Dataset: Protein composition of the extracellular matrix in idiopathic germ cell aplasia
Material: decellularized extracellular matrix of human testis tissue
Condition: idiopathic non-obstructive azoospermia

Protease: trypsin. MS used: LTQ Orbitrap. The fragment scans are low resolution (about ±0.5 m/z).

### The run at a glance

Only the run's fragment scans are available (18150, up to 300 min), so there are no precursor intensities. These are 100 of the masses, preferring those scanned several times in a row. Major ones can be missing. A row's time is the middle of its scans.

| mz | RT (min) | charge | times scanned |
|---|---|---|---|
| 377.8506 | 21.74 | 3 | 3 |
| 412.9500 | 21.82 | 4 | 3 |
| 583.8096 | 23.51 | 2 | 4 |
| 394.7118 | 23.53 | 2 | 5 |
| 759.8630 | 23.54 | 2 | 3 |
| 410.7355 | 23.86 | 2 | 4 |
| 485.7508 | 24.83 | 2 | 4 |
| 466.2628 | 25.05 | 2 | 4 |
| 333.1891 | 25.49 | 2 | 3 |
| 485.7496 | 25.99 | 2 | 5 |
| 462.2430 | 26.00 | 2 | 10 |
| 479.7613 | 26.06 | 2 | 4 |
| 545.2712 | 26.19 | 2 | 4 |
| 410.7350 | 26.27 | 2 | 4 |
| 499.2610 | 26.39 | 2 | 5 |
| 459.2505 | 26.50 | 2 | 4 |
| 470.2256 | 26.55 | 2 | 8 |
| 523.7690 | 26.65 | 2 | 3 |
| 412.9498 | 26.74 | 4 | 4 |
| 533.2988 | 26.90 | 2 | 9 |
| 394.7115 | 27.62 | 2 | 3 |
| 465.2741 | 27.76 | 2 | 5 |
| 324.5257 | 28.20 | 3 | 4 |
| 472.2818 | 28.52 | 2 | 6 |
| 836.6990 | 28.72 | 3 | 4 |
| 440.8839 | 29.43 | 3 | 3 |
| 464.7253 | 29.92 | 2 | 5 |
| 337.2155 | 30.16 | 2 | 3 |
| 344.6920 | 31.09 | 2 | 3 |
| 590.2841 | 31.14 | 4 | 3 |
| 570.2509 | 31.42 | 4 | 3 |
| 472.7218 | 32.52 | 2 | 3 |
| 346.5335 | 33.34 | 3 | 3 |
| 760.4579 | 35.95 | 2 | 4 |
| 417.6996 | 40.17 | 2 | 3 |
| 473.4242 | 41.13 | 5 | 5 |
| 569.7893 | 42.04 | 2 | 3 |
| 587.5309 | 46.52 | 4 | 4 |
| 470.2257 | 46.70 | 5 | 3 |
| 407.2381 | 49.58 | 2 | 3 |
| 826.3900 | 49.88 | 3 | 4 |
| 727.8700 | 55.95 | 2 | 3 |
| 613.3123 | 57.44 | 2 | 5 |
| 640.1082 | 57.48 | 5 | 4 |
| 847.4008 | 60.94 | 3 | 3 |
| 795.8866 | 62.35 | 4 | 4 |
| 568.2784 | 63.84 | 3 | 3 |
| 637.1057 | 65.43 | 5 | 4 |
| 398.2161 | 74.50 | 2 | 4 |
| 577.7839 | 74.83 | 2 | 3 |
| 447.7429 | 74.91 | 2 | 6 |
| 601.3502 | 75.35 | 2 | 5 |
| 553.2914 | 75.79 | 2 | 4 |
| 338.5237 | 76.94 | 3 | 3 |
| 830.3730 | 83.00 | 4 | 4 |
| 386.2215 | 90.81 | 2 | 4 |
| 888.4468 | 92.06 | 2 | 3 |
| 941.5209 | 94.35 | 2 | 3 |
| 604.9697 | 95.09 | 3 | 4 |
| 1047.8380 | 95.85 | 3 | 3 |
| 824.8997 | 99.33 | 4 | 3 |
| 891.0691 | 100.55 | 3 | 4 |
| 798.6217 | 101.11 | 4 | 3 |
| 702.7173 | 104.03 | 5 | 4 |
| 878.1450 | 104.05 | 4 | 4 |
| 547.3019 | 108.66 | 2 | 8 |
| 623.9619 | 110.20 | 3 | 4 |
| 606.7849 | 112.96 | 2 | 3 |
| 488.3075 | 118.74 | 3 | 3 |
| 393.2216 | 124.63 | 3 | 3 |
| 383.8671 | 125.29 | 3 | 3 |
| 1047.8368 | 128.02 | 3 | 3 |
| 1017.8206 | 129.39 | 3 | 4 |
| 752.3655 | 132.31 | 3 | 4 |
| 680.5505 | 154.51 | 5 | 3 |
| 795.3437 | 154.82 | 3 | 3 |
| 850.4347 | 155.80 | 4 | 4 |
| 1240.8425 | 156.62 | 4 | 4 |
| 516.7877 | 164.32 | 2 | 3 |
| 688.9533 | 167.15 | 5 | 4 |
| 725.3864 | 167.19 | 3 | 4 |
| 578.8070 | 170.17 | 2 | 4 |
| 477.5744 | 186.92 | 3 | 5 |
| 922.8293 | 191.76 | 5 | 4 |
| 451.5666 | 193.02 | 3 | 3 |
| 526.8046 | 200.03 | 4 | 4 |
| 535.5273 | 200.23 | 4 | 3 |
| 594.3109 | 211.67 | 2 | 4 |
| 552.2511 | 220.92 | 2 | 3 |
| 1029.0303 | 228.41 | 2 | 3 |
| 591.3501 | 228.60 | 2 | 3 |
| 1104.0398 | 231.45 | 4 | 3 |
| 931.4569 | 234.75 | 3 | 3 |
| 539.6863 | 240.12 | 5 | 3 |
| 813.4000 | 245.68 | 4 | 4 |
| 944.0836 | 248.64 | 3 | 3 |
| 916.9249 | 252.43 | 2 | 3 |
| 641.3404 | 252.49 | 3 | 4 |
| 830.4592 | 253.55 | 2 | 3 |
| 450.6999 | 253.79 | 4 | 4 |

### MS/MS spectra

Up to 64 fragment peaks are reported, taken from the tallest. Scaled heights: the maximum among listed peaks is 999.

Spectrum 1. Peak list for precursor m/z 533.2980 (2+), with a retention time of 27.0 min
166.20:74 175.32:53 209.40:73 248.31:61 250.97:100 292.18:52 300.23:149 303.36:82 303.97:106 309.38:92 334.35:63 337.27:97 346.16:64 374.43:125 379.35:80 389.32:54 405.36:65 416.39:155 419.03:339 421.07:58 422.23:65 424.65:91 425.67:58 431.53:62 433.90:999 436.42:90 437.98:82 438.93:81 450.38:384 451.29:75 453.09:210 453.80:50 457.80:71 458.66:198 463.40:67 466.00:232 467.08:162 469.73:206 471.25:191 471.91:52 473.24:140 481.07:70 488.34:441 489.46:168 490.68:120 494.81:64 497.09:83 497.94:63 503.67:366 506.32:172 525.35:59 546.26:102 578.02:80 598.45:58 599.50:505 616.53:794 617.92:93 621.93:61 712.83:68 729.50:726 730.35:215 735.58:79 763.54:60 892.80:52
Matches:
1. AGAHLQGGAKR (very likely, 90%)
From: Glyceraldehyde-3-phosphate dehydrogenase (GAPDH, P04406)
Interpreted peaks: y(1) at 175.32, y(2) at 303.36, b(4) at 337.27, y(3) at 374.43, y(4) at 431.53, y(8) 2+ at 433.90, b(5) at 450.38, b(5) isotope at 451.29, y(5) at 488.34, y(5) isotope at 489.46, y(6)-H2O at 598.45, y(6) at 616.53, y(7) at 729.50, y(7) isotope at 730.35, a(9) at 735.58, b(9) at 763.54

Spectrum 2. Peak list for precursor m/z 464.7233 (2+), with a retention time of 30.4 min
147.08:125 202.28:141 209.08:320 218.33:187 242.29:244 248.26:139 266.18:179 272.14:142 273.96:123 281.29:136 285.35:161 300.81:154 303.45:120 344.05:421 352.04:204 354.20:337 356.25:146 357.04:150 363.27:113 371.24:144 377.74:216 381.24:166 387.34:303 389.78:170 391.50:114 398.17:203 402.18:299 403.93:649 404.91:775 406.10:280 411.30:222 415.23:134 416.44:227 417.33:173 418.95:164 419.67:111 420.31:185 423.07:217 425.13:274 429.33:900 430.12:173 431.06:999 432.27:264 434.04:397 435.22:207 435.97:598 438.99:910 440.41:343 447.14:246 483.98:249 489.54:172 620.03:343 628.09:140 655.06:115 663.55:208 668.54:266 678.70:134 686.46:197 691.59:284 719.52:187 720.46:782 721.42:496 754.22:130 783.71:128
Matches:
1. AHGNSGMVR (very likely, 90%)
From: Large ribosomal subunit protein eL33 (RPL35A, P18077)
Interpreted peaks: b(2) at 209.08, b(3) at 266.18, y(3)-H2O at 387.34, y(8) 2+ at 429.33, y(7) at 720.46, b(8) at 754.22

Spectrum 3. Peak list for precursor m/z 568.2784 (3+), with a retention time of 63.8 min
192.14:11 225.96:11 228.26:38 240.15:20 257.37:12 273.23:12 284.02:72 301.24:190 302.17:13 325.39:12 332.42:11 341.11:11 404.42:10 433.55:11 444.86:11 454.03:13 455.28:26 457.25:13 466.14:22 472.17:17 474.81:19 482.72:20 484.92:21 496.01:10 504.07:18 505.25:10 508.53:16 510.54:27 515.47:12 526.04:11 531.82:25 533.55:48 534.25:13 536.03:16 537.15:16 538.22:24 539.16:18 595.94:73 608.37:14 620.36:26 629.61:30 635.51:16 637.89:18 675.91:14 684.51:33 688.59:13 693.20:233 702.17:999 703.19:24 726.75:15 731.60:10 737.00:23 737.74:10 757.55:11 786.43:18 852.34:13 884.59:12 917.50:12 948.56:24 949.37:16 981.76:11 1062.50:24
Matches:
1. YHPDKNPNEGEKFK (near certain, 99%)
From: DnaJ homolog subfamily A member 1 (DNAJA1, P31689)
Interpreted peaks: b(2) at 301.24, y(9) 2+ at 531.82, y(10) 2+ at 595.94, y(12)-H2O 2+ at 693.20, y(12) 2+ at 702.17, y(8) at 948.56, y(8) isotope at 949.37, y(9) at 1062.50

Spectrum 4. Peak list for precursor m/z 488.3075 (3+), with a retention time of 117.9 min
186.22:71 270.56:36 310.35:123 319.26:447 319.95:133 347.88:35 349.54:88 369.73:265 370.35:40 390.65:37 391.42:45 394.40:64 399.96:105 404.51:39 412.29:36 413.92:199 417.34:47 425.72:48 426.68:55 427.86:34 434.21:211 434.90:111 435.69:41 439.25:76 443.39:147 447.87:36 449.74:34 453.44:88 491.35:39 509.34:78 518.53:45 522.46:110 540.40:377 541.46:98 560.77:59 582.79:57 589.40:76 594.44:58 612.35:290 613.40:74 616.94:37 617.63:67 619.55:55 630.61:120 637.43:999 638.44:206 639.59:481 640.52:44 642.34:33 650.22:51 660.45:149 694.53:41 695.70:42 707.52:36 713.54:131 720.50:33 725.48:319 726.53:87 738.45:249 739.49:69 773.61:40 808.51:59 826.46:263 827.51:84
Matches:
1. GKLEAIITPPPAKK (near certain, 99%)
From: Core histone macro-H2A.1 (MACROH2A1, O75367)
Interpreted peaks: b(2) at 186.22, y(6) 2+ at 319.26, y(7) 2+ at 369.73, b(8) 2+ at 413.92, y(4) at 443.39, b(9)-H2O 2+ at 453.44, y(10) 2+ at 518.53, y(5) at 540.40, y(5) isotope at 541.46, b(6) at 612.35, b(6) isotope at 613.40, y(12)-H2O 2+ at 630.61, y(6) at 637.43, y(6) isotope at 638.44, y(12) 2+ at 639.59, y(7)-H2O at 720.50, b(7) at 725.48, b(7) isotope at 726.53, y(7) at 738.45, y(7) isotope at 739.49, b(8)-H2O at 808.51, b(8) at 826.46, b(8) isotope at 827.51

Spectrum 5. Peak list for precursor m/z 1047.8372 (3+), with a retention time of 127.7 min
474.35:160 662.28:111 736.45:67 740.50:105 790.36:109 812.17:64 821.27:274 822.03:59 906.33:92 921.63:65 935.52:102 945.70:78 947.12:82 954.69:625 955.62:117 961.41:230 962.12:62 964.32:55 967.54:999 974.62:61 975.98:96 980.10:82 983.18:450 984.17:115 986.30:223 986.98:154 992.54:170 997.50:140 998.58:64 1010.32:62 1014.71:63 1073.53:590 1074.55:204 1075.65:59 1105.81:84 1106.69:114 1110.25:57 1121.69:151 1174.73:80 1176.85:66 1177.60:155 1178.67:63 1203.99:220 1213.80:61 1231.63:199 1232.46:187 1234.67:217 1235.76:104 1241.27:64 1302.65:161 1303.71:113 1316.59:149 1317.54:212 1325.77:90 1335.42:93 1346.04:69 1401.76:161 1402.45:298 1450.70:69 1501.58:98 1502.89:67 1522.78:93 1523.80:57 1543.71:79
Matches:
1. GGAGPP[+15.9949]GPEGGKGAAGPP[+15.9949]GPP[+15.9949]GAAGTP[+15.9949]GLQGMP[+15.9949]GER (long shot, 35%)
From: Collagen alpha-1(III) chain (COL3A1, P02461), if the peptide is right
Interpreted peaks: y(4) at 474.35, y(6) at 662.28, b(9) at 736.45, y(7) at 790.36, y(19) 2+ at 906.33, b(24)-H2O 2+ at 947.12, y(20) 2+ at 954.69, y(32) 3+ at 967.54, y(21) 2+ at 983.18, y(33) 3+ at 986.30, y(10) at 1073.53, y(10) isotope at 1074.55, b(14) at 1106.69, y(11) at 1174.73, b(29) 2+ at 1176.85, b(15) at 1177.60, b(15) isotope at 1178.67, y(27) 2+ at 1203.99, y(12) at 1231.63, y(12) isotope at 1232.46, b(16) at 1234.67, b(16) isotope at 1235.76, y(13) at 1302.65, y(29) 2+ at 1316.59, b(32)-H2O 2+ at 1325.77, y(31) 2+ at 1401.76, y(16) at 1543.71

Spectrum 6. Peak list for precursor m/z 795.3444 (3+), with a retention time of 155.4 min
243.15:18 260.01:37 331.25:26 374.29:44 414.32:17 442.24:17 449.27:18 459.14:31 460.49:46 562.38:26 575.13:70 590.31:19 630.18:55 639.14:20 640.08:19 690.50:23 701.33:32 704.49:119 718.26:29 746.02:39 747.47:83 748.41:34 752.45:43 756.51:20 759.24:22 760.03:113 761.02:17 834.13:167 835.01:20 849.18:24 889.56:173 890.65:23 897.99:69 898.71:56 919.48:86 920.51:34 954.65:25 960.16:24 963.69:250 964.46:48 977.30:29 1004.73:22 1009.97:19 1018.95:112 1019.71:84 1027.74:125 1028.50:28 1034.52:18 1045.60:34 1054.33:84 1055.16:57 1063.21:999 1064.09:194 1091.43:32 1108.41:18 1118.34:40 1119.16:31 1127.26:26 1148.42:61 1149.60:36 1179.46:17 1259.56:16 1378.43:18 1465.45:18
Matches:
1. MQAQMQMQMQGGDGDGGALGHHV (near certain, 99%)
From: Septin-2 (SEPTIN2, Q15019)
Interpreted peaks: b(2) at 260.01, b(3) at 331.25, b(4) at 459.14, y(10) 2+ at 460.49, y(5) at 562.38, y(13) 2+ at 575.13, b(5) at 590.31, y(7) at 690.50, b(6)-NH3 at 701.33, y(15) 2+ at 704.49, b(6) at 718.26, y(8) at 747.47, y(8) isotope at 748.41, y(17) 2+ at 834.13, b(7) at 849.18, y(18) 2+ at 897.99, y(10) at 919.48, y(10) isotope at 920.51, y(19) 2+ at 963.69, b(8) at 977.30, y(20) 2+ at 1027.74, y(11) at 1034.52, y(21)-H2O 2+ or y(21)-NH3 2+ at 1054.33, y(21) 2+ at 1063.21, y(22) 2+ at 1127.26, y(13) at 1148.42, y(13) isotope at 1149.60

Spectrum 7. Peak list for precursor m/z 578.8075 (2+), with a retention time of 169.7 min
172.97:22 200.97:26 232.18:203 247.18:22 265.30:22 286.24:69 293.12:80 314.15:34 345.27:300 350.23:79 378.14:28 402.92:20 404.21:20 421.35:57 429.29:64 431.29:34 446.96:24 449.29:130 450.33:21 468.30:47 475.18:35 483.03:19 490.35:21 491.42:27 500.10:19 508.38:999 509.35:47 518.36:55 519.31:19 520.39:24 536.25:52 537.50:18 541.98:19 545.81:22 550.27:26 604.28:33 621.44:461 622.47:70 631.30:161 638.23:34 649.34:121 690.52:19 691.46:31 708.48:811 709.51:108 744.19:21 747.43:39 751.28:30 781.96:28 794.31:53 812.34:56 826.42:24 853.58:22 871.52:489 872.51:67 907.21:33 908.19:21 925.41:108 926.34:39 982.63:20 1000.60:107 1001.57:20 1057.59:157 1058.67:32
Matches:
1. VGEYSLYIGR (near certain, 99%)
From: Serum amyloid P-component (APCS, P02743)
Interpreted peaks: y(2) at 232.18, b(3) at 286.24, y(3) at 345.27, a(4) at 421.35, b(4)-H2O at 431.29, b(4) at 449.29, b(4) isotope at 450.33, y(4)-H2O at 490.35, y(4) at 508.38, y(4) isotope at 509.35, b(5)-H2O at 518.36, b(5) at 536.25, y(5) at 621.44, y(5) isotope at 622.47, b(6)-H2O at 631.30, b(6) at 649.34, y(6)-H2O at 690.52, y(6)-NH3 at 691.46, y(6) at 708.48, y(6) isotope at 709.51, b(7) at 812.34, y(7)-H2O at 853.58, y(7) at 871.52, y(7) isotope at 872.51, b(8) at 925.41, b(8) isotope at 926.34, y(8) at 1000.60, y(8) isotope at 1001.57, y(9) at 1057.59, y(9) isotope at 1058.67

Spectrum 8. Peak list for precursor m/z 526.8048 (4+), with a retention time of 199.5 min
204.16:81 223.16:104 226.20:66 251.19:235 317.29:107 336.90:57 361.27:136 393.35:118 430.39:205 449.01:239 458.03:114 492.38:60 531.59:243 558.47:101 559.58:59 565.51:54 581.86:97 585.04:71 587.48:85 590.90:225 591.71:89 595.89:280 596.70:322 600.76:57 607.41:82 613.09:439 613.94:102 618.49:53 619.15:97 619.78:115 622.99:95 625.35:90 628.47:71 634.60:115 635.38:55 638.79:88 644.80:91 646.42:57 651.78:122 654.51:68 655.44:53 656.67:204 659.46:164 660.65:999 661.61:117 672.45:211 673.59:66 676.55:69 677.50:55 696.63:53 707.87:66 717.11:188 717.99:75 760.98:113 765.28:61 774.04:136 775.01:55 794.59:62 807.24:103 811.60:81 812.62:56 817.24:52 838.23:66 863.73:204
Matches:
1. HLQLAIRNDEELNKLLGK (near certain, 99%)
From: Histone H2A.J (H2AJ, Q9BTM1) (or a close relative)
Interpreted peaks: y(2) at 204.16, a(2) at 223.16, b(2) at 251.19, y(3) at 317.29, y(6) 2+ at 336.90, b(3)-H2O at 361.27, y(7) 2+ at 393.35, y(4) at 430.39, y(8) 2+ at 458.03, b(4) at 492.38, b(9) 2+ at 531.59, y(5) at 558.47, b(10) 2+ at 595.89, b(15) 3+ at 596.70, y(16)-H2O 3+ or y(16)-NH3 3+ at 613.09, y(6)-H2O at 654.51, y(17) 3+ at 656.67, b(6)-NH3 at 659.46, b(11) 2+ at 660.65, y(6) at 672.45, y(6) isotope at 673.59, b(6) at 676.55, b(12) 2+ at 717.11, b(13) 2+ at 774.04, y(14) 2+ at 807.24, b(14) 2+ at 838.23, y(15) 2+ at 863.73

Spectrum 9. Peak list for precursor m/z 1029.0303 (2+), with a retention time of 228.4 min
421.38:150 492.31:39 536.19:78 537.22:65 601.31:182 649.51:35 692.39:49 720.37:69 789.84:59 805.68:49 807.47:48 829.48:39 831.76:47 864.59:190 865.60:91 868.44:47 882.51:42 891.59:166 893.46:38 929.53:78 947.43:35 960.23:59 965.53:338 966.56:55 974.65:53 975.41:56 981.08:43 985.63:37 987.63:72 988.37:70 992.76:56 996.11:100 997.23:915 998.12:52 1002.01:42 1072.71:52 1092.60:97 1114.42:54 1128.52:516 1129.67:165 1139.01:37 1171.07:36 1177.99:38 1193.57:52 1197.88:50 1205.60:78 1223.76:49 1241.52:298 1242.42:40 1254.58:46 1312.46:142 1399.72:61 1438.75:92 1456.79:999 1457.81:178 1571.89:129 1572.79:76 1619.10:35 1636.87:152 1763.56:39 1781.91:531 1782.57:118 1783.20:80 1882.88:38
Matches:
1. M[+15.9949]KPLDGSALYTGSALDFVR (near certain, 99%)
From: Collagen alpha-3(VI) chain (COL6A3, P12111)
Interpreted peaks: y(3) at 421.38, y(4) at 536.19, b(5) at 601.31, y(5) at 649.51, y(6) at 720.37, y(7) at 807.47, y(8) at 864.59, y(8) isotope at 865.60, y(17) 2+ at 891.59, b(9) at 929.53, y(9)-H2O at 947.43, y(9) at 965.53, y(9) isotope at 966.56, b(10) at 1092.60, y(10) at 1128.52, y(10) isotope at 1129.67, b(11) at 1193.57, y(11)-H2O at 1223.76, y(11) at 1241.52, y(11) isotope at 1242.42, y(12) at 1312.46, y(13) at 1399.72, y(14)-H2O at 1438.75, y(14) at 1456.79, y(14) isotope at 1457.81, y(15) at 1571.89, y(15) isotope at 1572.79, b(16) at 1636.87, y(17) at 1781.91, b(18) at 1882.88

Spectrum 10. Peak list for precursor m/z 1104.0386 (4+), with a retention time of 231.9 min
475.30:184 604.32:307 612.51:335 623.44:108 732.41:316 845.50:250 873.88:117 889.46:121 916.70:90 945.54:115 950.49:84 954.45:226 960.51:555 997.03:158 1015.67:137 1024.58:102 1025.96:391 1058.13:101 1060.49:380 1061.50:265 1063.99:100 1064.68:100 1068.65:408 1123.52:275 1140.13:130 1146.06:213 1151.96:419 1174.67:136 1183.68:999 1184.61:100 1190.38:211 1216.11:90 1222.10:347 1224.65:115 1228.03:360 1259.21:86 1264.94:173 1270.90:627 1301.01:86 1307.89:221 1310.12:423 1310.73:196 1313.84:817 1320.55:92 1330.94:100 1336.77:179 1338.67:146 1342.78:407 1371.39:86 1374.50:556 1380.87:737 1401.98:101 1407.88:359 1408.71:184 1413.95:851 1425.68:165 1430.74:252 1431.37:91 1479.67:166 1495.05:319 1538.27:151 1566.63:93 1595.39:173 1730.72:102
Matches:
1. STLM[+15.9949]DTLFNTKFEGEPATHTQPGVQLQSNTYDLQESNVR (near certain, 98%)
From: Septin-6 (SEPTIN6, Q14141)
Interpreted peaks: y(4) at 475.30, y(5) at 604.32, y(6) at 732.41, y(7) at 845.50, b(24) 3+ at 873.88, b(25) 3+ at 916.70, b(26) 3+ at 954.45, y(8) at 960.51, b(27) 3+ at 997.03, y(18) 2+ at 1024.58, b(28) 3+ at 1025.96, b(29) 3+ at 1063.99, y(9) at 1123.52, b(31) 3+ at 1151.96, b(21)-H2O 2+ at 1174.67, b(21) 2+ at 1183.68, b(32) 3+ at 1190.38, y(10) at 1224.65, b(33) 3+ at 1228.03, b(34) 3+ at 1270.90, b(24) 2+ at 1310.12, b(35) 3+ at 1313.84, y(11)-H2O at 1320.55, y(11) at 1338.67, y(36) 3+ at 1371.39, b(25) 2+ at 1374.50, b(37) 3+ at 1380.87, b(38) 3+ at 1413.95, y(12) at 1425.68, b(26) 2+ at 1430.74, b(27) 2+ at 1495.05, b(28) 2+ at 1538.27, b(29) 2+ at 1595.39, b(15) at 1730.72

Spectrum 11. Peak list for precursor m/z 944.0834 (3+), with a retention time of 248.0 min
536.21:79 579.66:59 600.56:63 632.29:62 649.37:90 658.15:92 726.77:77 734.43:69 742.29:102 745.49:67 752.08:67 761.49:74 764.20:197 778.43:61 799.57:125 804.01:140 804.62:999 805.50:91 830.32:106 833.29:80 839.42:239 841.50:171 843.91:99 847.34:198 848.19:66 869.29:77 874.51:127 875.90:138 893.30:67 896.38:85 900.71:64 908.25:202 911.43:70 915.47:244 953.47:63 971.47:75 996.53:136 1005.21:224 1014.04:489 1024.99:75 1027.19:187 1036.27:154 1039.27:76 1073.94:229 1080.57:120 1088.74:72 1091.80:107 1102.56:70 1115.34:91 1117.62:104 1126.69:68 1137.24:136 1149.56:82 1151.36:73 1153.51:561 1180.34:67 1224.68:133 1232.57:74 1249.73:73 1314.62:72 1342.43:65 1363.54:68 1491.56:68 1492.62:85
Matches:
1. NM[+15.9949]NC[+57.0215]IEM[+15.9949]GGNPLENSGFEPGAFDGLK (near certain, 99%)
From: Biglycan (BGN, P21810)
Interpreted peaks: b(4) at 536.21, b(5) at 649.37, y(14) 2+ at 734.43, b(6) at 778.43, b(14) 2+ at 804.01, y(8) at 804.62, y(8) isotope at 805.50, y(16) 2+ at 839.42, b(15) 2+ at 847.34, b(16) 2+ at 875.90, y(17) 2+ at 896.38, b(7)-NH3 at 908.25, y(9)-H2O at 915.47, y(19) 2+ at 953.47, b(18)-H2O 2+ at 1005.21, b(18) 2+ at 1014.04, y(20) 2+ at 1027.19, b(9) at 1039.27, y(10) at 1080.57, y(21) 2+ at 1091.80, b(21)-H2O 2+ at 1117.62, b(21) 2+ at 1126.69, b(10) at 1153.51, y(12) at 1224.68, b(11)-H2O at 1232.57, b(12) at 1363.54, b(13) at 1492.62

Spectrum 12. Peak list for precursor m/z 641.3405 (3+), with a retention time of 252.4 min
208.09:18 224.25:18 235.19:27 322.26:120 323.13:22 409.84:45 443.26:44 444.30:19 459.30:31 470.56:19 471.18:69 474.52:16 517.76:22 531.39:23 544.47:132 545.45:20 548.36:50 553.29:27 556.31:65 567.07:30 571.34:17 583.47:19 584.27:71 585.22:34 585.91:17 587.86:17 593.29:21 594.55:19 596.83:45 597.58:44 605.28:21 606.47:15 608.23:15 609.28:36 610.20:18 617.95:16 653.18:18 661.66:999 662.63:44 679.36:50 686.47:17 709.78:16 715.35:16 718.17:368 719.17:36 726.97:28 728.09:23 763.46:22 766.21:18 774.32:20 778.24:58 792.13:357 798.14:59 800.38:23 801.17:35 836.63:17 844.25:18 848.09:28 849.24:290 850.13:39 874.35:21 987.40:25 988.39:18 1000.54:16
Matches:
1. QPDFISFGLVGGRPEFR (near certain, 99%)
From: Basement membrane-specific heparan sulfate proteoglycan core protein (HSPG2, P98160)
Interpreted peaks: y(2) at 322.26, y(8) 2+ at 459.30, b(4)-NH3 at 471.18, y(10) 2+ at 544.47, y(4) at 548.36, b(5)-NH3 at 584.27, b(5)-NH3 isotope at 585.22, y(12) 2+ at 661.66, y(13) 2+ at 718.17, y(7)-H2O at 800.38, y(15) 2+ at 849.24

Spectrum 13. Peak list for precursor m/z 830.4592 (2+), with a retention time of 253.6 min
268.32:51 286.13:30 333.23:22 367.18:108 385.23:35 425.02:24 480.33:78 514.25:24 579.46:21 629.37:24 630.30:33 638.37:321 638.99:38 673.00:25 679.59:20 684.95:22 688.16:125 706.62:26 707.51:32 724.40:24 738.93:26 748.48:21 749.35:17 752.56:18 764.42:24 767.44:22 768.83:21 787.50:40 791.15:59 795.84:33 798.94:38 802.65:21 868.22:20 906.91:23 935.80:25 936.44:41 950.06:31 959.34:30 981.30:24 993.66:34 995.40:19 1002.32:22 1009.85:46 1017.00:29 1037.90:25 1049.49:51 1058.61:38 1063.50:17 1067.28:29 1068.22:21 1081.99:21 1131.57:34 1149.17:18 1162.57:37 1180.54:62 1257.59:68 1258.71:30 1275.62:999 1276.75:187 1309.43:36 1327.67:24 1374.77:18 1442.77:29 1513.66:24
Matches:
1. ALTVPELTQQVFDAK (near certain, 99%)
From: Tubulin beta chain (TUBB, P07437)
Interpreted peaks: b(3) at 286.13, y(3) at 333.23, b(4)-H2O at 367.18, b(4) at 385.23, y(4) at 480.33, y(11) 2+ at 638.37, y(12) 2+ at 688.16, b(7) at 724.40, y(9) at 1049.49, b(10)-H2O at 1063.50, b(11)-H2O at 1162.57, b(11) at 1180.54, y(11)-H2O at 1257.59, y(11)-H2O isotope at 1258.71, y(11) at 1275.62, y(11) isotope at 1276.75, b(12) at 1327.67, b(13) at 1442.77, b(14) at 1513.66

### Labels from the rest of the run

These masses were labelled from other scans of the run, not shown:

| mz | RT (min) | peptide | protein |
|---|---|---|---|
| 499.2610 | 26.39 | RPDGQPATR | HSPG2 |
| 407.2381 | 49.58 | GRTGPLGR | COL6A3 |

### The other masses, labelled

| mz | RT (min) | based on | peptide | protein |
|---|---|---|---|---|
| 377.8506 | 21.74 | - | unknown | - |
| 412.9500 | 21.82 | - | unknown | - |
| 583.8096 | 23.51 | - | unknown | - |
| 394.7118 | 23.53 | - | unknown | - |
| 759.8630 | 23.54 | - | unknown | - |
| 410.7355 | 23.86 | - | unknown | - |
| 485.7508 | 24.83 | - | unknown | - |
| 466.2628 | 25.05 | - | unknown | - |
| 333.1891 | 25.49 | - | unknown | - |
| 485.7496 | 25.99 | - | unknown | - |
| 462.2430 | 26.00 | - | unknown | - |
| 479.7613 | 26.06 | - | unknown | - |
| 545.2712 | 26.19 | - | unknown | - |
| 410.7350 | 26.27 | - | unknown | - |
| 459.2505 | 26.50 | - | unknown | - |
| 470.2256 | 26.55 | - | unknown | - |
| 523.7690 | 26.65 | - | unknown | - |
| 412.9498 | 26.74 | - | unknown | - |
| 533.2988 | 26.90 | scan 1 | AGAHLQGGAKR | GAPDH |
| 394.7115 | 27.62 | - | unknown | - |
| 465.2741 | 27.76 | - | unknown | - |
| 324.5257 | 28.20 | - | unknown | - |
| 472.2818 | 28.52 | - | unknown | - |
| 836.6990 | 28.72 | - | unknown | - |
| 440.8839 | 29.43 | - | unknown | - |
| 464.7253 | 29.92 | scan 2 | AHGNSGMVR | RPL35A |
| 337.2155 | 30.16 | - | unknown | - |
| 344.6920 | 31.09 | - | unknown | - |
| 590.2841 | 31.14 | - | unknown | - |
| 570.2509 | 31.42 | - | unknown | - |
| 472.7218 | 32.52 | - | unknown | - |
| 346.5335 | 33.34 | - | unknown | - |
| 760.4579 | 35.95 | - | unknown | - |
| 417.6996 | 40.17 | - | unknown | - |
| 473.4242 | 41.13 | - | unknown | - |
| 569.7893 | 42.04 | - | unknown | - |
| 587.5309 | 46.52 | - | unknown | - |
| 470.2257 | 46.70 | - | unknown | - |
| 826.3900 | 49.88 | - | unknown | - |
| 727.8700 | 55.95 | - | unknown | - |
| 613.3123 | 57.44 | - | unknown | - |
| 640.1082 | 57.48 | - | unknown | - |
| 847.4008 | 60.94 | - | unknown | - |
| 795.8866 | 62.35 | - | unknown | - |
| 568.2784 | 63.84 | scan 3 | YHPDKNPNEGEKFK | DNAJA1 |
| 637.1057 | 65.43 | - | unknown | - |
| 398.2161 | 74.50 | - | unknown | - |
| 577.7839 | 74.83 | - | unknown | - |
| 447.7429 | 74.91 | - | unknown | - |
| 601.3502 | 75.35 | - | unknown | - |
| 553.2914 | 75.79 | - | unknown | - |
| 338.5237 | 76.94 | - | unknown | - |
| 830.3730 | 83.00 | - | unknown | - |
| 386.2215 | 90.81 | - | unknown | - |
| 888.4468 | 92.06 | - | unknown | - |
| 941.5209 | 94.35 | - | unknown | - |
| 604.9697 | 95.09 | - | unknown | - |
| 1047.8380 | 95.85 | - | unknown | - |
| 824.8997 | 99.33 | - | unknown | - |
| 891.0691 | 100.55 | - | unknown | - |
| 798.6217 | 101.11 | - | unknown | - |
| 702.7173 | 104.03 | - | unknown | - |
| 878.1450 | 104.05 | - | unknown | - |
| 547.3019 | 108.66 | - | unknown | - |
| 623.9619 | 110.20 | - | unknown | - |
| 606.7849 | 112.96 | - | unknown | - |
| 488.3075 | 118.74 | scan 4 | GKLEAIITPPPAKK | MACROH2A1 |
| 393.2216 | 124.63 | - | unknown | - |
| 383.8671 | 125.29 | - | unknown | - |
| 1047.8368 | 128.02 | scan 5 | GGAGPP[+15.9949]GPEGGKGAAGPP[+15.9949]GPP[+15.9949]GAAGTP[+15.9949]GLQGMP[+15.9949]GER (only a guess) | COL3A1, if the peptide is right |
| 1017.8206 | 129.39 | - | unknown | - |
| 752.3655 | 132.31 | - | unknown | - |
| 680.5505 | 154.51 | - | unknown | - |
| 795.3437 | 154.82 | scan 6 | MQAQMQMQMQGGDGDGGALGHHV | SEPTIN2 |
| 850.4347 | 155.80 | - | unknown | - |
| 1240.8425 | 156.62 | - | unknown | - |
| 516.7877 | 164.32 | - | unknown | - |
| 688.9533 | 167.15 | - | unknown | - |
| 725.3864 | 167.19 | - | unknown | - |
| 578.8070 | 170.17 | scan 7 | VGEYSLYIGR | APCS |
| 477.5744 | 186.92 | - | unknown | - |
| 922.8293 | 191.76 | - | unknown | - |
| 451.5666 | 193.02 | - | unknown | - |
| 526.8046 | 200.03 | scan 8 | HLQLAIRNDEELNKLLGK | H2AJ (or a close relative) |
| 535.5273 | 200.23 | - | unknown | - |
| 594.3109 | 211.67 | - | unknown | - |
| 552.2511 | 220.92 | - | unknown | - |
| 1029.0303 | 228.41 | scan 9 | M[+15.9949]KPLDGSALYTGSALDFVR | COL6A3 |
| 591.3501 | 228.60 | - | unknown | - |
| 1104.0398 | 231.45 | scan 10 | STLM[+15.9949]DTLFNTKFEGEPATHTQPGVQLQSNTYDLQESNVR | SEPTIN6 |
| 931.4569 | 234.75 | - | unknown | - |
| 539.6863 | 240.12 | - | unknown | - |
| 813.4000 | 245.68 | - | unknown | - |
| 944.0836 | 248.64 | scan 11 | NM[+15.9949]NC[+57.0215]IEM[+15.9949]GGNPLENSGFEPGAFDGLK | BGN |
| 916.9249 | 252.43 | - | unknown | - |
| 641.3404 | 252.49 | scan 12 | QPDFISFGLVGGRPEFR | HSPG2 |
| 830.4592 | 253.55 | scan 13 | ALTVPELTQQVFDAK | TUBB |
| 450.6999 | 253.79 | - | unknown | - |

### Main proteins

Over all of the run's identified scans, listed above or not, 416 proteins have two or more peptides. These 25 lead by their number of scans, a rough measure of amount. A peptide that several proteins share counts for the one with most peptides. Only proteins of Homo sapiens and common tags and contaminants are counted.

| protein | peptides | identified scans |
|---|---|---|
| Vimentin (VIM, P08670) | 102 | 514 |
| Collagen alpha-3(VI) chain (COL6A3, P12111) | 175 | 470 |
| Collagen alpha-1(VI) chain (COL6A1, P12109) | 63 | 236 |
| Histone H4 (H4C1, P62805) | 20 | 188 |
| Actin, cytoplasmic 2 (ACTG1, P63261) | 44 | 175 |
| Collagen alpha-2(VI) chain (COL6A2, P12110) | 49 | 170 |
| Myosin-11 (MYH11, P35749) | 100 | 157 |
| Septin-2 (SEPTIN2, Q15019) | 37 | 150 |
| Basement membrane-specific heparan sulfate proteoglycan core protein (HSPG2, P98160) | 98 | 144 |
| Fibrillin-1 (FBN1, P35555) | 91 | 144 |
| Prelamin-A/C (LMNA, P02545) | 69 | 144 |
| Plectin (PLEC, Q15149) | 126 | 141 |
| Laminin subunit beta-2 (LAMB2, P55268) | 76 | 116 |
| Collagen alpha-1(I) chain (COL1A1, P02452) | 46 | 111 |
| Tubulin beta chain (TUBB, P07437) | 36 | 108 |
| Filamin-A (FLNA, P21333) | 78 | 97 |
| Acrosomal protein KIAA1210 (KIAA1210, Q9ULL0) | 66 | 91 |
| MICOS complex subunit MIC60 (IMMT, Q16891) | 53 | 83 |
| Myosin-9 (MYH9, P35579) | 62 | 75 |
| Septin-6 (SEPTIN6, Q14141) | 32 | 73 |
| Laminin subunit gamma-1 (LAMC1, P11047) | 52 | 72 |
| Laminin subunit alpha-1 (LAMA1, P25391) | 56 | 66 |
| Histone H3.3 (H3-3A, P84243) | 23 | 65 |
| Histone H2B type 1-D (H2BC5, P58876) (or a close relative) | 12 | 64 |
| Tubulin alpha-1B chain (TUBA1B, P68363) (or a close relative) | 27 | 63 |

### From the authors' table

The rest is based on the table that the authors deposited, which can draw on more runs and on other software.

Protein composition of decellularized testis extracellular matrix from men with idiopathic non-obstructive azoospermia (Homo sapiens) (rows 1–281 of 563)

Testicular tissue from men with idiopathic non-obstructive azoospermia was decellularized, and the remaining extracellular matrix was solubilized and analysed by label-free mass spectrometry. The men included both those in whom sperm could be surgically retrieved and those with germ cell aplasia, where seminiferous tubules contain Sertoli cells but no germ cells, and they are pooled here. Decellularization aims to remove cells while keeping matrix proteins such as collagens, laminins and proteoglycans.

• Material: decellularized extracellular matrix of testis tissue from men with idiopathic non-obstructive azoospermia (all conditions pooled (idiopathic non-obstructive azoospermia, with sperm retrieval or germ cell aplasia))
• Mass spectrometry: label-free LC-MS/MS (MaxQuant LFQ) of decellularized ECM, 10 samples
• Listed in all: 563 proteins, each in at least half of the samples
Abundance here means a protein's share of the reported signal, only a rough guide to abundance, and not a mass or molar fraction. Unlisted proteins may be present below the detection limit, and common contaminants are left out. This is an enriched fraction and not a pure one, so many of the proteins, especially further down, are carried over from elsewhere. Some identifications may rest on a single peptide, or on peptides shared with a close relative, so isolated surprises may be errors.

1. COL6A3 (Collagen alpha-3(VI) chain) [P12111] | 150000 ppm
2. VIM/GFAP/NEFM/… (Vimentin) [P08670] | 110000 ppm
3. H2AC18/H2AC20/H2AC11/… (Histone H2A type 2-A) [Q6FI13] | 68000 ppm
4. COL6A1 (Collagen alpha-1(VI) chain) [P12109] | 51000 ppm
5. COL6A2 (Collagen alpha-2(VI) chain) [P12110] | 42000 ppm
6. H2BC12/H2BC12L/H2BC11 (Histone H2B type 1-K) [O60814] | 33000 ppm
7. H4C1 (Histone H4) [P62805] | 25000 ppm
8. H3-3A/H3-4/H3-5 (Histone H3.3) [P84243] | 24000 ppm
9. TUBB4B (Tubulin beta-4B chain) [P68371] | 23000 ppm
10. ACTC1/ACTA1/ACTG2 (Actin, alpha cardiac muscle 1) [P68032] | 21000 ppm
11. MYH11/MYH7B/MYH2/… (Myosin-11) [P35749] | 16000 ppm
12. BGN (Biglycan) [P21810] | 15000 ppm
13. ACTG1 (Actin, cytoplasmic 2) [P63261] | 12000 ppm
14. SEPTIN2 (Septin-2) [Q15019] | 12000 ppm
15. MFAP4 (Microfibril-associated glycoprotein 4) [P55083] | 12000 ppm
16. LMNA (Prelamin-A/C) [P02545] | 12000 ppm
17. APCS (Serum amyloid P-component) [P02743] | 12000 ppm
18. FGB (Fibrinogen beta chain) [P02675] | 11000 ppm
19. FBN1 (Fibrillin-1) [P35555] | 11000 ppm
20. LAMB2/LAMB4 (Laminin subunit beta-2) [P55268] | 9900 ppm
21. FGG (Fibrinogen gamma chain) [P02679] | 9900 ppm
22. HSPG2 (Basement membrane-specific heparan sulfate proteoglycan core protein) [P98160] | 9600 ppm
23. DPT (Dermatopontin) [Q07507] | 9100 ppm
24. TUBA1B/TUBA4A (Tubulin alpha-1B chain) [P68363] | 8700 ppm
25. VTN (Vitronectin) [P04004] | 7900 ppm
26. OGN (Mimecan) [P20774] | 7100 ppm
27. CLU (Clusterin) [P10909] | 7000 ppm
28. NID1 (Nidogen-1) [P14543] | 6600 ppm
29. BANF1 (Barrier-to-autointegration factor) [O75531] | 6400 ppm
30. FGA (Fibrinogen alpha chain) [P02671] | 6400 ppm
31. SERPINA1/SERPINA2 (Alpha-1-antitrypsin) [P01009] | 6400 ppm
32. IMMT (MICOS complex subunit MIC60) [Q16891] | 6200 ppm
33. MVP (Major vault protein) [Q14764] | 6100 ppm
34. LAMC1 (Laminin subunit gamma-1) [P11047] | 6000 ppm
35. COL1A2 (Collagen alpha-2(I) chain) [P08123] | 5900 ppm
36. PLEC (Plectin) [Q15149] | 5500 ppm
37. MYH9/ACIN1 (Myosin-9) [P35579] | 5200 ppm
38. ASPN (Asporin) [Q9BXN1] | 4600 ppm
39. DCN (Decorin) [P07585] | 4600 ppm
40. MACROH2A2 (Core histone macro-H2A.2) [Q9P0M6] | 4500 ppm
41. COL1A1 (Collagen alpha-1(I) chain) [P02452] | 4400 ppm
42. FLNA (Filamin-A) [P21333] | 4400 ppm
43. PHB1 (Prohibitin 1) [P35232] | 4300 ppm
44. NPM1 (Nucleophosmin) [P06748] | 4300 ppm
45. VDAC1 (Non-selective voltage-gated ion channel VDAC1) [P21796] | 4200 ppm
46. LAMA1 (Laminin subunit alpha-1) [P25391] | 4000 ppm
47. EMILIN1 (EMILIN-1) [Q9Y6C2] | 3800 ppm
48. COL4A2 (Collagen alpha-2(IV) chain) [P08572] | 3800 ppm
49. TUBB8 (Tubulin beta-8 chain) [Q3ZCM7] | 3400 ppm
50. PHB2 (Prohibitin-2) [Q99623] | 3300 ppm
51. TUBB (Tubulin beta chain) [P07437] | 3300 ppm
52. PRELP (Prolargin) [P51888] | 3300 ppm
53. COL4A1 (Collagen alpha-1(IV) chain) [P02462] | 3300 ppm
54. TGFBI (Transforming growth factor-beta-induced protein ig-h3) [Q15582] | 3300 ppm
55. CHCHD3 (MICOS complex subunit MIC19) [Q9NX63] | 2900 ppm
56. HSPA8 (Heat shock cognate 71 kDa protein) [P11142] | 2700 ppm
57. TUBB4A/TUBB6 (Tubulin beta-4A chain) [P04350] | 2700 ppm
58. H2AC4/H2AC25/H2AC6/… (Histone H2A type 1-B/E) [P04908] | 2600 ppm
59. NT5E (5'-nucleotidase) [P21589] | 2400 ppm
60. LAMA2 (Laminin subunit alpha-2) [A0A087WYF1] | 2300 ppm
61. SEPTIN6/SEPTIN11 (Septin-6) [Q14141] | 2300 ppm
62. CMA1 (Chymase) [P23946] | 2200 ppm
63. RPN1 (Dolichyl-diphosphooligosaccharide--protein glycosyltransferase subunit 1) [P04843] | 2100 ppm
64. CKAP4/ZFYVE19 (Cytoskeleton-associated protein 4) [Q07065] | 2000 ppm
65. LUM (Lumican) [P51884] | 2000 ppm
66. CPA3 (Mast cell carboxypeptidase A) [P15088] | 2000 ppm
67. TINAGL1 (Tubulointerstitial nephritis antigen-like) [Q9GZM7] | 1900 ppm
68. SPTAN1 (Spectrin alpha chain, non-erythrocytic 1) [Q13813] | 1900 ppm
69. C3 (Complement C3) [P01024] | 1800 ppm
70. FN1 (Fibronectin) [P02751] | 1700 ppm
71. RPS9 (Small ribosomal subunit protein uS4) [P46781] | 1600 ppm
72. VCAN (Versican core protein) [P13611] | 1600 ppm
73. TPM3 (Tropomyosin alpha-3 chain) [P06753] | 1600 ppm
74. H2AX/H2AC1 (Histone H2AX) [P16104] | 1600 ppm, detected in 7 of 10
75. HNRNPM (Heterogeneous nuclear ribonucleoprotein M) [P52272] | 1600 ppm
76. LTBP4 (Latent-transforming growth factor beta-binding protein 4) [Q8N2S1] | 1500 ppm
77. MACROH2A1 (Core histone macro-H2A.1) [O75367] | 1500 ppm
78. TMEM43 (Transmembrane protein 43) [Q9BTV4] | 1500 ppm
79. CMAS (N-acylneuraminate cytidylyltransferase) [Q8NFW8] | 1400 ppm
80. RPN2 (Dolichyl-diphosphooligosaccharide--protein glycosyltransferase subunit 2) [P04844] | 1400 ppm
81. SEPTIN7/SEPTIN4 (Septin-7) [Q16181] | 1400 ppm
82. TGM2/TGM5 (Protein-glutamine gamma-glutamyltransferase 2) [P21980] | 1400 ppm
83. COL15A1 (Collagen alpha-1(XV) chain) [P39059] | 1300 ppm
84. ALB (Albumin) [P02768] | 1300 ppm
85. DPEP1 (Dipeptidase 1) [P16444] | 1300 ppm
86. SEPTIN14 (Septin-14) [Q6ZU15] | 1300 ppm
87. LAMA5 (Laminin subunit alpha-5) [O15230] | 1300 ppm
88. VDAC2 (Non-selective voltage-gated ion channel VDAC2) [P45880] | 1300 ppm
89. TMED9 (Transmembrane emp24 domain-containing protein 9) [Q9BVK6] | 1200 ppm
90. FLNB (Filamin-B) [O75369] | 1200 ppm
91. LAMB1 (Laminin subunit beta-1) [P07942] | 1200 ppm
92. DDOST (Dolichyl-diphosphooligosaccharide--protein glycosyltransferase 48 kDa subunit) [P39656] | 1200 ppm
93. SEPTIN9 (Septin-9) [Q9UHD8] | 1100 ppm
94. MYL6 (Myosin light polypeptide 6) [P60660] | 1000 ppm
95. SBSPON (Somatomedin-B and thrombospondin type-1 domain-containing protein) [Q8IVN8] | 970 ppm
96. SPTBN1/SPTB/SPTBN4 (Spectrin beta chain, non-erythrocytic 1) [Q01082] | 950 ppm
97. CHCHD6 (MICOS complex subunit MIC25) [Q9BRQ6] | 940 ppm
98. CGN/MTMR2 (Cingulin) [Q9P2M7] | 850 ppm
99. PRND (Prion-like protein doppel) [Q9UKY0] | 840 ppm
100. HSPA5 (Endoplasmic reticulum chaperone BiP) [P11021] | 820 ppm
101. FBLN2 (Fibulin-2) [P98095] | 820 ppm
102. APOE (Apolipoprotein E) [P02649] | 810 ppm
103. EEF1A1/EEF1A1P5/EEF1A2 (Elongation factor 1-alpha 1) [P68104] | 800 ppm
104. MYL6B (Myosin light chain 6B) [P14649] | 790 ppm
105. CAPZA2 (F-actin-capping protein subunit alpha-2) [P47755] | 790 ppm
106. LAMC3 (Laminin subunit gamma-3) [Q9Y6N6] | 770 ppm
107. MFAP5 (Microfibrillar-associated protein 5) [Q13361] | 740 ppm
108. ERLIN2 (Erlin-2) [O94905] | 740 ppm
109. RPS18 (Small ribosomal subunit protein uS13) [P62269] | 710 ppm
110. GSN (Gelsolin) [P06396] | 700 ppm
111. AGRN (Agrin) [O00468] | 700 ppm
112. NDUFS1 (NADH-ubiquinone oxidoreductase 75 kDa subunit, mitochondrial) [P28331] | 680 ppm
113. UBC/UBB/RPS27A (Polyubiquitin-C) [P0CG48] | 680 ppm
114. IGHG1 (Immunoglobulin heavy constant gamma 1) [P01857] | 670 ppm
115. SYNE2 (Nesprin-2) [Q8WXH0] | 670 ppm
116. CD59 (CD59 glycoprotein) [P13987] | 650 ppm
117. DYNC1H1 (Cytoplasmic dynein 1 heavy chain 1) [Q14204] | 640 ppm
118. GAPDH (Glyceraldehyde-3-phosphate dehydrogenase) [P04406] | 630 ppm
119. PRDX1 (Peroxiredoxin-1) [Q06830] | 620 ppm
120. SOD3 (Extracellular superoxide dismutase [Cu-Zn]) [P08294] | 610 ppm
121. COL16A1 (Collagen alpha-1(XVI) chain) [Q07092] | 570 ppm
122. IGKC/IGKV3-15/IGKV3-7 (Immunoglobulin kappa constant) [P01834] | 570 ppm
123. FATE1 (Fetal and adult testis-expressed transcript protein) [Q969F0] | 550 ppm
124. ATP5F1A (ATP synthase F(1) complex subunit alpha, mitochondrial) [P25705] | 520 ppm
125. SLC25A6/SLC25A31 (ADP/ATP translocase 3) [P12236] | 510 ppm
126. CFHR5 (Complement factor H-related protein 5) [Q9BXR6] | 510 ppm
127. SLMAP (Sarcolemmal membrane-associated protein) [Q14BN4] | 500 ppm
128. AHNAK (Neuroblast differentiation-associated protein AHNAK) [Q09666] | 490 ppm
129. H2AZ1/H2AZ2 (Histone H2A.Z) [P0C0S5] | 480 ppm
130. CAPZA1 (F-actin-capping protein subunit alpha-1) [P52907] | 480 ppm
131. SUN2 (SUN domain-containing protein 2) [Q9UH99] | 470 ppm
132. SSR4 (Translocon-associated protein subunit delta) [P51571] | 460 ppm
133. CTSG (Cathepsin G) [P08311] | 450 ppm
134. TMED10 (Transmembrane emp24 domain-containing protein 10) [P49755] | 450 ppm
135. PRDX4 (Peroxiredoxin-4) [Q13162] | 450 ppm
136. SERPINH1 (Serpin H1) [P50454] | 440 ppm
137. VWF (von Willebrand factor) [P04275] | 440 ppm
138. BCAP31 (B-cell receptor-associated protein 31) [P51572] | 430 ppm
139. POSTN (Periostin) [Q15063] | 420 ppm
140. AIFM1 (Apoptosis-inducing factor 1, mitochondrial) [O95831] | 420 ppm
141. C9/DOCK10 (Complement component C9) [P02748] | 410 ppm
142. LMNB2 (Lamin-B2) [Q03252] | 400 ppm
143. HADHB (Trifunctional enzyme subunit beta, mitochondrial) [P55084] | 390 ppm
144. ITPR3/ITPR2 (Inositol 1,4,5-trisphosphate-gated calcium channel ITPR3) [Q14573] | 380 ppm
145. PLAC9 (Placenta-specific protein 9) [Q5JTB6] | 370 ppm
146. EMD (Emerin) [P50402] | 370 ppm
147. ACBD5 (Acyl-CoA-binding domain-containing protein 5) [Q5T8D3] | 360 ppm
148. CAPZB (F-actin-capping protein subunit beta) [P47756] | 360 ppm
149. KANK2/KANK1 (KN motif and ankyrin repeat domain-containing protein 2) [Q63ZY3] | 360 ppm
150. TUBA1C/TUBAL3/TUBA4B (Tubulin alpha-1C chain) [Q9BQE3] | 360 ppm, detected in 9 of 10
151. LGALS3BP (Galectin-3-binding protein) [Q08380] | 350 ppm
152. LGALS1 (Galectin-1) [P09382] | 340 ppm
153. CHMP4B/CHMP4BP1/CHMP4C (Charged multivesicular body protein 4b) [Q9H444] | 340 ppm
154. MYO1C (Unconventional myosin-Ic) [O00159] | 340 ppm
155. ATP5F1B (ATP synthase F(1) complex subunit beta, mitochondrial) [P06576] | 320 ppm
156. PTGDS (Prostaglandin-H2 D-isomerase) [P41222] | 320 ppm
157. NID2 (Nidogen-2) [Q14112] | 320 ppm
158. HADHA (Trifunctional enzyme subunit alpha, mitochondrial) [P40939] | 320 ppm
159. CDC42BPB/CDC42BPA (Serine/threonine-protein kinase MRCK beta) [Q9Y5S2] | 320 ppm
160. KTN1 (Kinectin) [Q86UP2] | 310 ppm
161. AIMP1 (Aminoacyl tRNA synthase complex-interacting multifunctional protein 1) [Q12904] | 310 ppm
162. NDUFA5 (NADH dehydrogenase [ubiquinone] 1 alpha subcomplex subunit 5) [Q16718] | 300 ppm
163. HSPA1A (Heat shock 70 kDa protein 1A/1B) [V9GZ37] | 300 ppm
164. MFAP2 (Microfibrillar-associated protein 2) [P55001] | 300 ppm
165. COL5A2/COL2A1 (Collagen alpha-2(V) chain) [P05997] | 300 ppm
166. NDUFV1 (NADH dehydrogenase [ubiquinone] flavoprotein 1, mitochondrial) [P49821] | 300 ppm
167. SSBP1 (Single-stranded DNA-binding protein, mitochondrial) [Q04837] | 280 ppm
168. C5 (Complement C5) [P01031] | 280 ppm
169. RTCB (RNA-splicing ligase RtcB homolog) [Q9Y3I0] | 280 ppm
170. RPS3 (Small ribosomal subunit protein uS3) [P23396] | 270 ppm
171. AMBP (Protein AMBP) [P02760] | 270 ppm
172. VWA1 (von Willebrand factor A domain-containing protein 1) [Q6PCB0] | 270 ppm
173. CACNA2D1 (Voltage-dependent calcium channel subunit alpha-2/delta-1) [P54289] | 270 ppm
174. SAMM50 (Sorting and assembly machinery component 50 homolog) [Q9Y512] | 260 ppm
175. RTRAF (RNA transcription, translation and transport factor protein) [Q9Y224] | 260 ppm
176. MYH10 (Myosin-10) [P35580] | 260 ppm
177. SEMA7A (Semaphorin-7A) [O75326] | 250 ppm
178. COL4A6 (Collagen alpha-6(IV) chain) [Q14031] | 250 ppm
179. RPS8 (Small ribosomal subunit protein eS8) [P62241] | 240 ppm
180. TMED4 (Transmembrane emp24 domain-containing protein 4) [Q7Z7H5] | 240 ppm
181. RPL3 (Large ribosomal subunit protein uL3) [P39023] | 240 ppm
182. RPL6 (Large ribosomal subunit protein eL6) [Q02878] | 230 ppm
183. NDUFS3 (NADH dehydrogenase [ubiquinone] iron-sulfur protein 3, mitochondrial) [O75489] | 220 ppm
184. PRKDC (DNA-dependent protein kinase catalytic subunit) [P78527] | 220 ppm
185. CLTC/CLTCL1 (Clathrin heavy chain 1) [Q00610] | 220 ppm
186. C4B (Complement C4-B) [P0C0L5] | 210 ppm
187. DEFB119 (Beta-defensin 119) [Q8N690] | 210 ppm, detected in 9 of 10
188. DLST (Dihydrolipoyllysine-residue succinyltransferase component of 2-oxoglutarate dehydrogenase complex, mitochondrial) [P36957] | 210 ppm
189. ATAD3A/ATAD3B/ATAD3C (ATPase family AAA domain-containing protein 3A) [Q9NVI7] | 210 ppm
190. RPS11 (Small ribosomal subunit protein uS17) [P62280] | 200 ppm
191. LMAN1 (Protein ERGIC-53) [P49257] | 200 ppm
192. KIF5C/KIF5A (Kinesin heavy chain isoform 5C) [O60282] | 200 ppm
193. SERPINC1 (Antithrombin-III) [P01008] | 200 ppm
194. STOM (Stomatin) [P27105] | 200 ppm
195. NDUFS2 (NADH dehydrogenase [ubiquinone] iron-sulfur protein 2, mitochondrial) [O75306] | 200 ppm
196. NDUFV2 (NADH dehydrogenase [ubiquinone] flavoprotein 2, mitochondrial) [P19404] | 200 ppm
197. CCN5 (CCN family member 5) [O76076] | 190 ppm
198. NDUFS6 (NADH dehydrogenase [ubiquinone] iron-sulfur protein 6, mitochondrial) [O75380] | 190 ppm
199. VAPA (Vesicle-associated membrane protein-associated protein A) [Q9P0L0] | 190 ppm
200. NDUFB9 (NADH dehydrogenase [ubiquinone] 1 beta subcomplex subunit 9) [Q9Y6M9] | 190 ppm
201. MATR3 (Matrin-3) [P43243] | 190 ppm
202. TPSB2/TPSAB1/TPSD1/… (Tryptase beta-2) [P20231] | 190 ppm
203. RPL28 (Large ribosomal subunit protein eL28) [P46779] | 190 ppm
204. CAV1/CAV3 (Caveolin-1) [Q03135] | 190 ppm
205. NDUFB10 (NADH dehydrogenase [ubiquinone] 1 beta subcomplex subunit 10) [O96000] | 180 ppm
206. MYO6 (Unconventional myosin-VI) [Q9UM54] | 180 ppm
207. RPS6 (Small ribosomal subunit protein eS6) [P62753] | 170 ppm
208. MYO18A (Unconventional myosin-XVIIIa) [Q92614] | 170 ppm
209. CAMK2D (Calcium/calmodulin-dependent protein kinase type II subunit delta) [Q13557] | 170 ppm
210. RPL13 (Large ribosomal subunit protein eL13) [P26373] | 170 ppm
211. CALD1 (Caldesmon) [Q05682] | 160 ppm
212. NDUFS8 (NADH dehydrogenase [ubiquinone] iron-sulfur protein 8, mitochondrial) [O00217] | 160 ppm
213. VDAC3 (Non-selective voltage-gated ion channel VDAC3) [Q9Y277] | 160 ppm
214. MYL9 (Myosin regulatory light polypeptide 9) [P24844] | 160 ppm, detected in 9 of 10
215. HSPB1 (Heat shock protein beta-1) [P04792] | 150 ppm
216. TLN1 (Talin-1) [Q9Y490] | 150 ppm
217. ATP5F1C (ATP synthase F(1) complex subunit gamma, mitochondrial) [P36542] | 150 ppm
218. RPL32 (Large ribosomal subunit protein eL32) [P62910] | 150 ppm
219. NME2/NME1/NME2P1 (Nucleoside diphosphate kinase B) [P22392] | 150 ppm
220. RPL7 (Large ribosomal subunit protein uL30) [P18124] | 150 ppm
221. TUFM (Elongation factor Tu, mitochondrial) [P49411] | 150 ppm
222. SLC25A4 (ADP/ATP translocase 1) [P12235] | 140 ppm
223. SON (Protein SON) [P18583] | 140 ppm
224. MAP1B/MAP1A (Microtubule-associated protein 1B) [P46821] | 140 ppm
225. TCP1 (T-complex protein 1 subunit alpha) [P17987] | 140 ppm
226. H2AC21 (Histone H2A type 2-B) [Q8IUE6] | 140 ppm, detected in 8 of 10
227. RPS2 (Small ribosomal subunit protein uS5) [P15880] | 140 ppm
228. DECR1 (2,4-dienoyl-CoA reductase [(3E)-enoyl-CoA-producing], mitochondrial) [Q16698] | 140 ppm
229. PEX14 (Peroxisomal membrane protein PEX14) [O75381] | 130 ppm
230. NDUFA13 (NADH dehydrogenase [ubiquinone] 1 alpha subcomplex subunit 13) [Q9P0J0] | 130 ppm
231. CCDC47 (PAT complex subunit CCDC47) [Q96A33] | 130 ppm, detected in 9 of 10
232. DES (Desmin) [P17661] | 130 ppm
233. ACTN1/ACTN2 (Alpha-actinin-1) [P12814] | 120 ppm
234. BCAM (Basal cell adhesion molecule) [P50895] | 120 ppm
235. TNS1/TNS3 (Tensin-1) [Q9HBL0] | 120 ppm
236. TMOD3/TMOD2 (Tropomodulin-3) [Q9NYL9] | 120 ppm
237. C6 (Complement component C6) [P13671] | 120 ppm
238. TMED5 (Transmembrane emp24 domain-containing protein 5) [Q9Y3A6] | 120 ppm, detected in 9 of 10
239. RPL18 (Large ribosomal subunit protein eL18) [Q07020] | 120 ppm
240. EPRS1 (Bifunctional glutamate/proline--tRNA ligase) [P07814] | 120 ppm
241. TUBB2A/TUBB2B/TUBB8B/… (Tubulin beta-2A chain) [Q13885] | 120 ppm, detected in 8 of 10
242. TICAM2/TMED7 (TIR domain-containing adapter molecule 2) [Q86XR7] | 120 ppm
243. RPS16 (Small ribosomal subunit protein uS9) [P62249] | 120 ppm
244. LAMA4 (Laminin subunit alpha-4) [Q16363] | 120 ppm
245. FBN2 (Fibrillin-2) [P35556] | 120 ppm, detected in 6 of 10
246. DARS1 (Aspartate--tRNA ligase, cytoplasmic) [P14868] | 120 ppm
247. DDX1 (ATP-dependent RNA helicase DDX1) [Q92499] | 120 ppm
248. CENPV (Centromere protein V) [Q7Z7K6] | 120 ppm
249. MLEC (Malectin) [Q14165] | 120 ppm
250. RPL14 (Large ribosomal subunit protein eL14) [P50914] | 120 ppm
251. KIAA1217 (Sickle tail protein homolog) [Q5T5P2] | 110 ppm
252. TMED2 (Transmembrane emp24 domain-containing protein 2) [Q15363] | 110 ppm, detected in 9 of 10
253. EEF1E1 (Eukaryotic translation elongation factor 1 epsilon-1) [O43324] | 110 ppm
254. FGL2 (Fibroleukin) [Q14314] | 110 ppm
255. TECR (Very-long-chain enoyl-CoA reductase) [Q9NZ01] | 110 ppm, detected in 9 of 10
256. TPM4 (Tropomyosin alpha-4 chain) [P67936] | 110 ppm
257. ILVBL (2-hydroxyacyl-CoA lyase 2) [A1L0T0] | 110 ppm
258. GNB1/GNB3 (Guanine nucleotide-binding protein G(I)/G(S)/G(T) subunit beta-1) [P62873] | 110 ppm
259. ITPRID2 (Protein ITPRID2) [P28290] | 100 ppm
260. RPL4 (Large ribosomal subunit protein uL4) [P36578] | 100 ppm
261. BAG2 (BAG family molecular chaperone regulator 2) [O95816] | 100 ppm
262. PIGS (GPI-anchor transamidase component PIGS) [Q96S52] | 100 ppm
263. DYNLL1/DYNLL2 (Dynein light chain 1, cytoplasmic) [P63167] | 100 ppm
264. DDB1 (DNA damage-binding protein 1) [Q16531] | 100 ppm
265. COL18A1 (Collagen alpha-1(XVIII) chain) [P39060] | 100 ppm
266. IARS1 (Isoleucine--tRNA ligase, cytoplasmic) [P41252] | 100 ppm
267. RPL23 (Large ribosomal subunit protein uL14) [P62829] | 100 ppm
268. DLAT (Dihydrolipoyllysine-residue acetyltransferase component of pyruvate dehydrogenase complex, mitochondrial) [P10515] | 100 ppm
269. PHKA1 (Phosphorylase b kinase regulatory subunit alpha, skeletal muscle isoform) [P46020] | 100 ppm, detected in 9 of 10
270. RPLP2 (Large ribosomal subunit protein P2) [P05387] | 99 ppm
271. CYP17A1 (Steroid 17-alpha-hydroxylase/17,20 lyase) [P05093] | 99 ppm
272. NDUFA6 (NADH dehydrogenase [ubiquinone] 1 alpha subcomplex subunit 6) [P56556] | 97 ppm
273. SMARCC2/SMARCC1 (SWI/SNF complex subunit SMARCC2) [Q8TAQ2] | 96 ppm
274. ATP2A2/ATP2A3 (Sarcoplasmic/endoplasmic reticulum calcium ATPase 2) [P16615] | 96 ppm, detected in 9 of 10
275. DNAJA3 (DnaJ homolog subfamily A member 3, mitochondrial) [Q96EY1] | 95 ppm
276. HNRNPU (Heterogeneous nuclear ribonucleoprotein U) [Q00839] | 94 ppm
277. IGLC2/IGLC3/IGLC6/… (Immunoglobulin lambda constant 2) [P0DOY2] | 91 ppm
278. RPL30 (Large ribosomal subunit protein eL30) [P62888] | 91 ppm
279. PSMC4 (26S proteasome regulatory subunit 6B) [P43686] | 90 ppm
280. NDUFA2 (NADH dehydrogenase [ubiquinone] 1 alpha subcomplex subunit 2) [O43678] | 90 ppm
281. ACTR3 (Actin-related protein 3) [P61158] | 89 ppm

Collagen VI chains lead the list, alongside basement-membrane components such as laminins, perlecan (HSPG2), nidogen-1 and collagen IV, and small leucine-rich proteoglycans like biglycan, decorin, asporin and mimecan. Histones, vimentin, tubulins and lamins show that decellularization left substantial cellular and nuclear residue, and smooth-muscle actin and myosin-11 probably come from peritubular myoid cells or vessel walls. Fibrinogen chains, serum amyloid P, vitronectin and alpha-1-antitrypsin reflect plasma proteins that bind to or are trapped in the matrix of a tissue that holds blood. Values are each protein's share of the total measured intensity, not absolute amounts.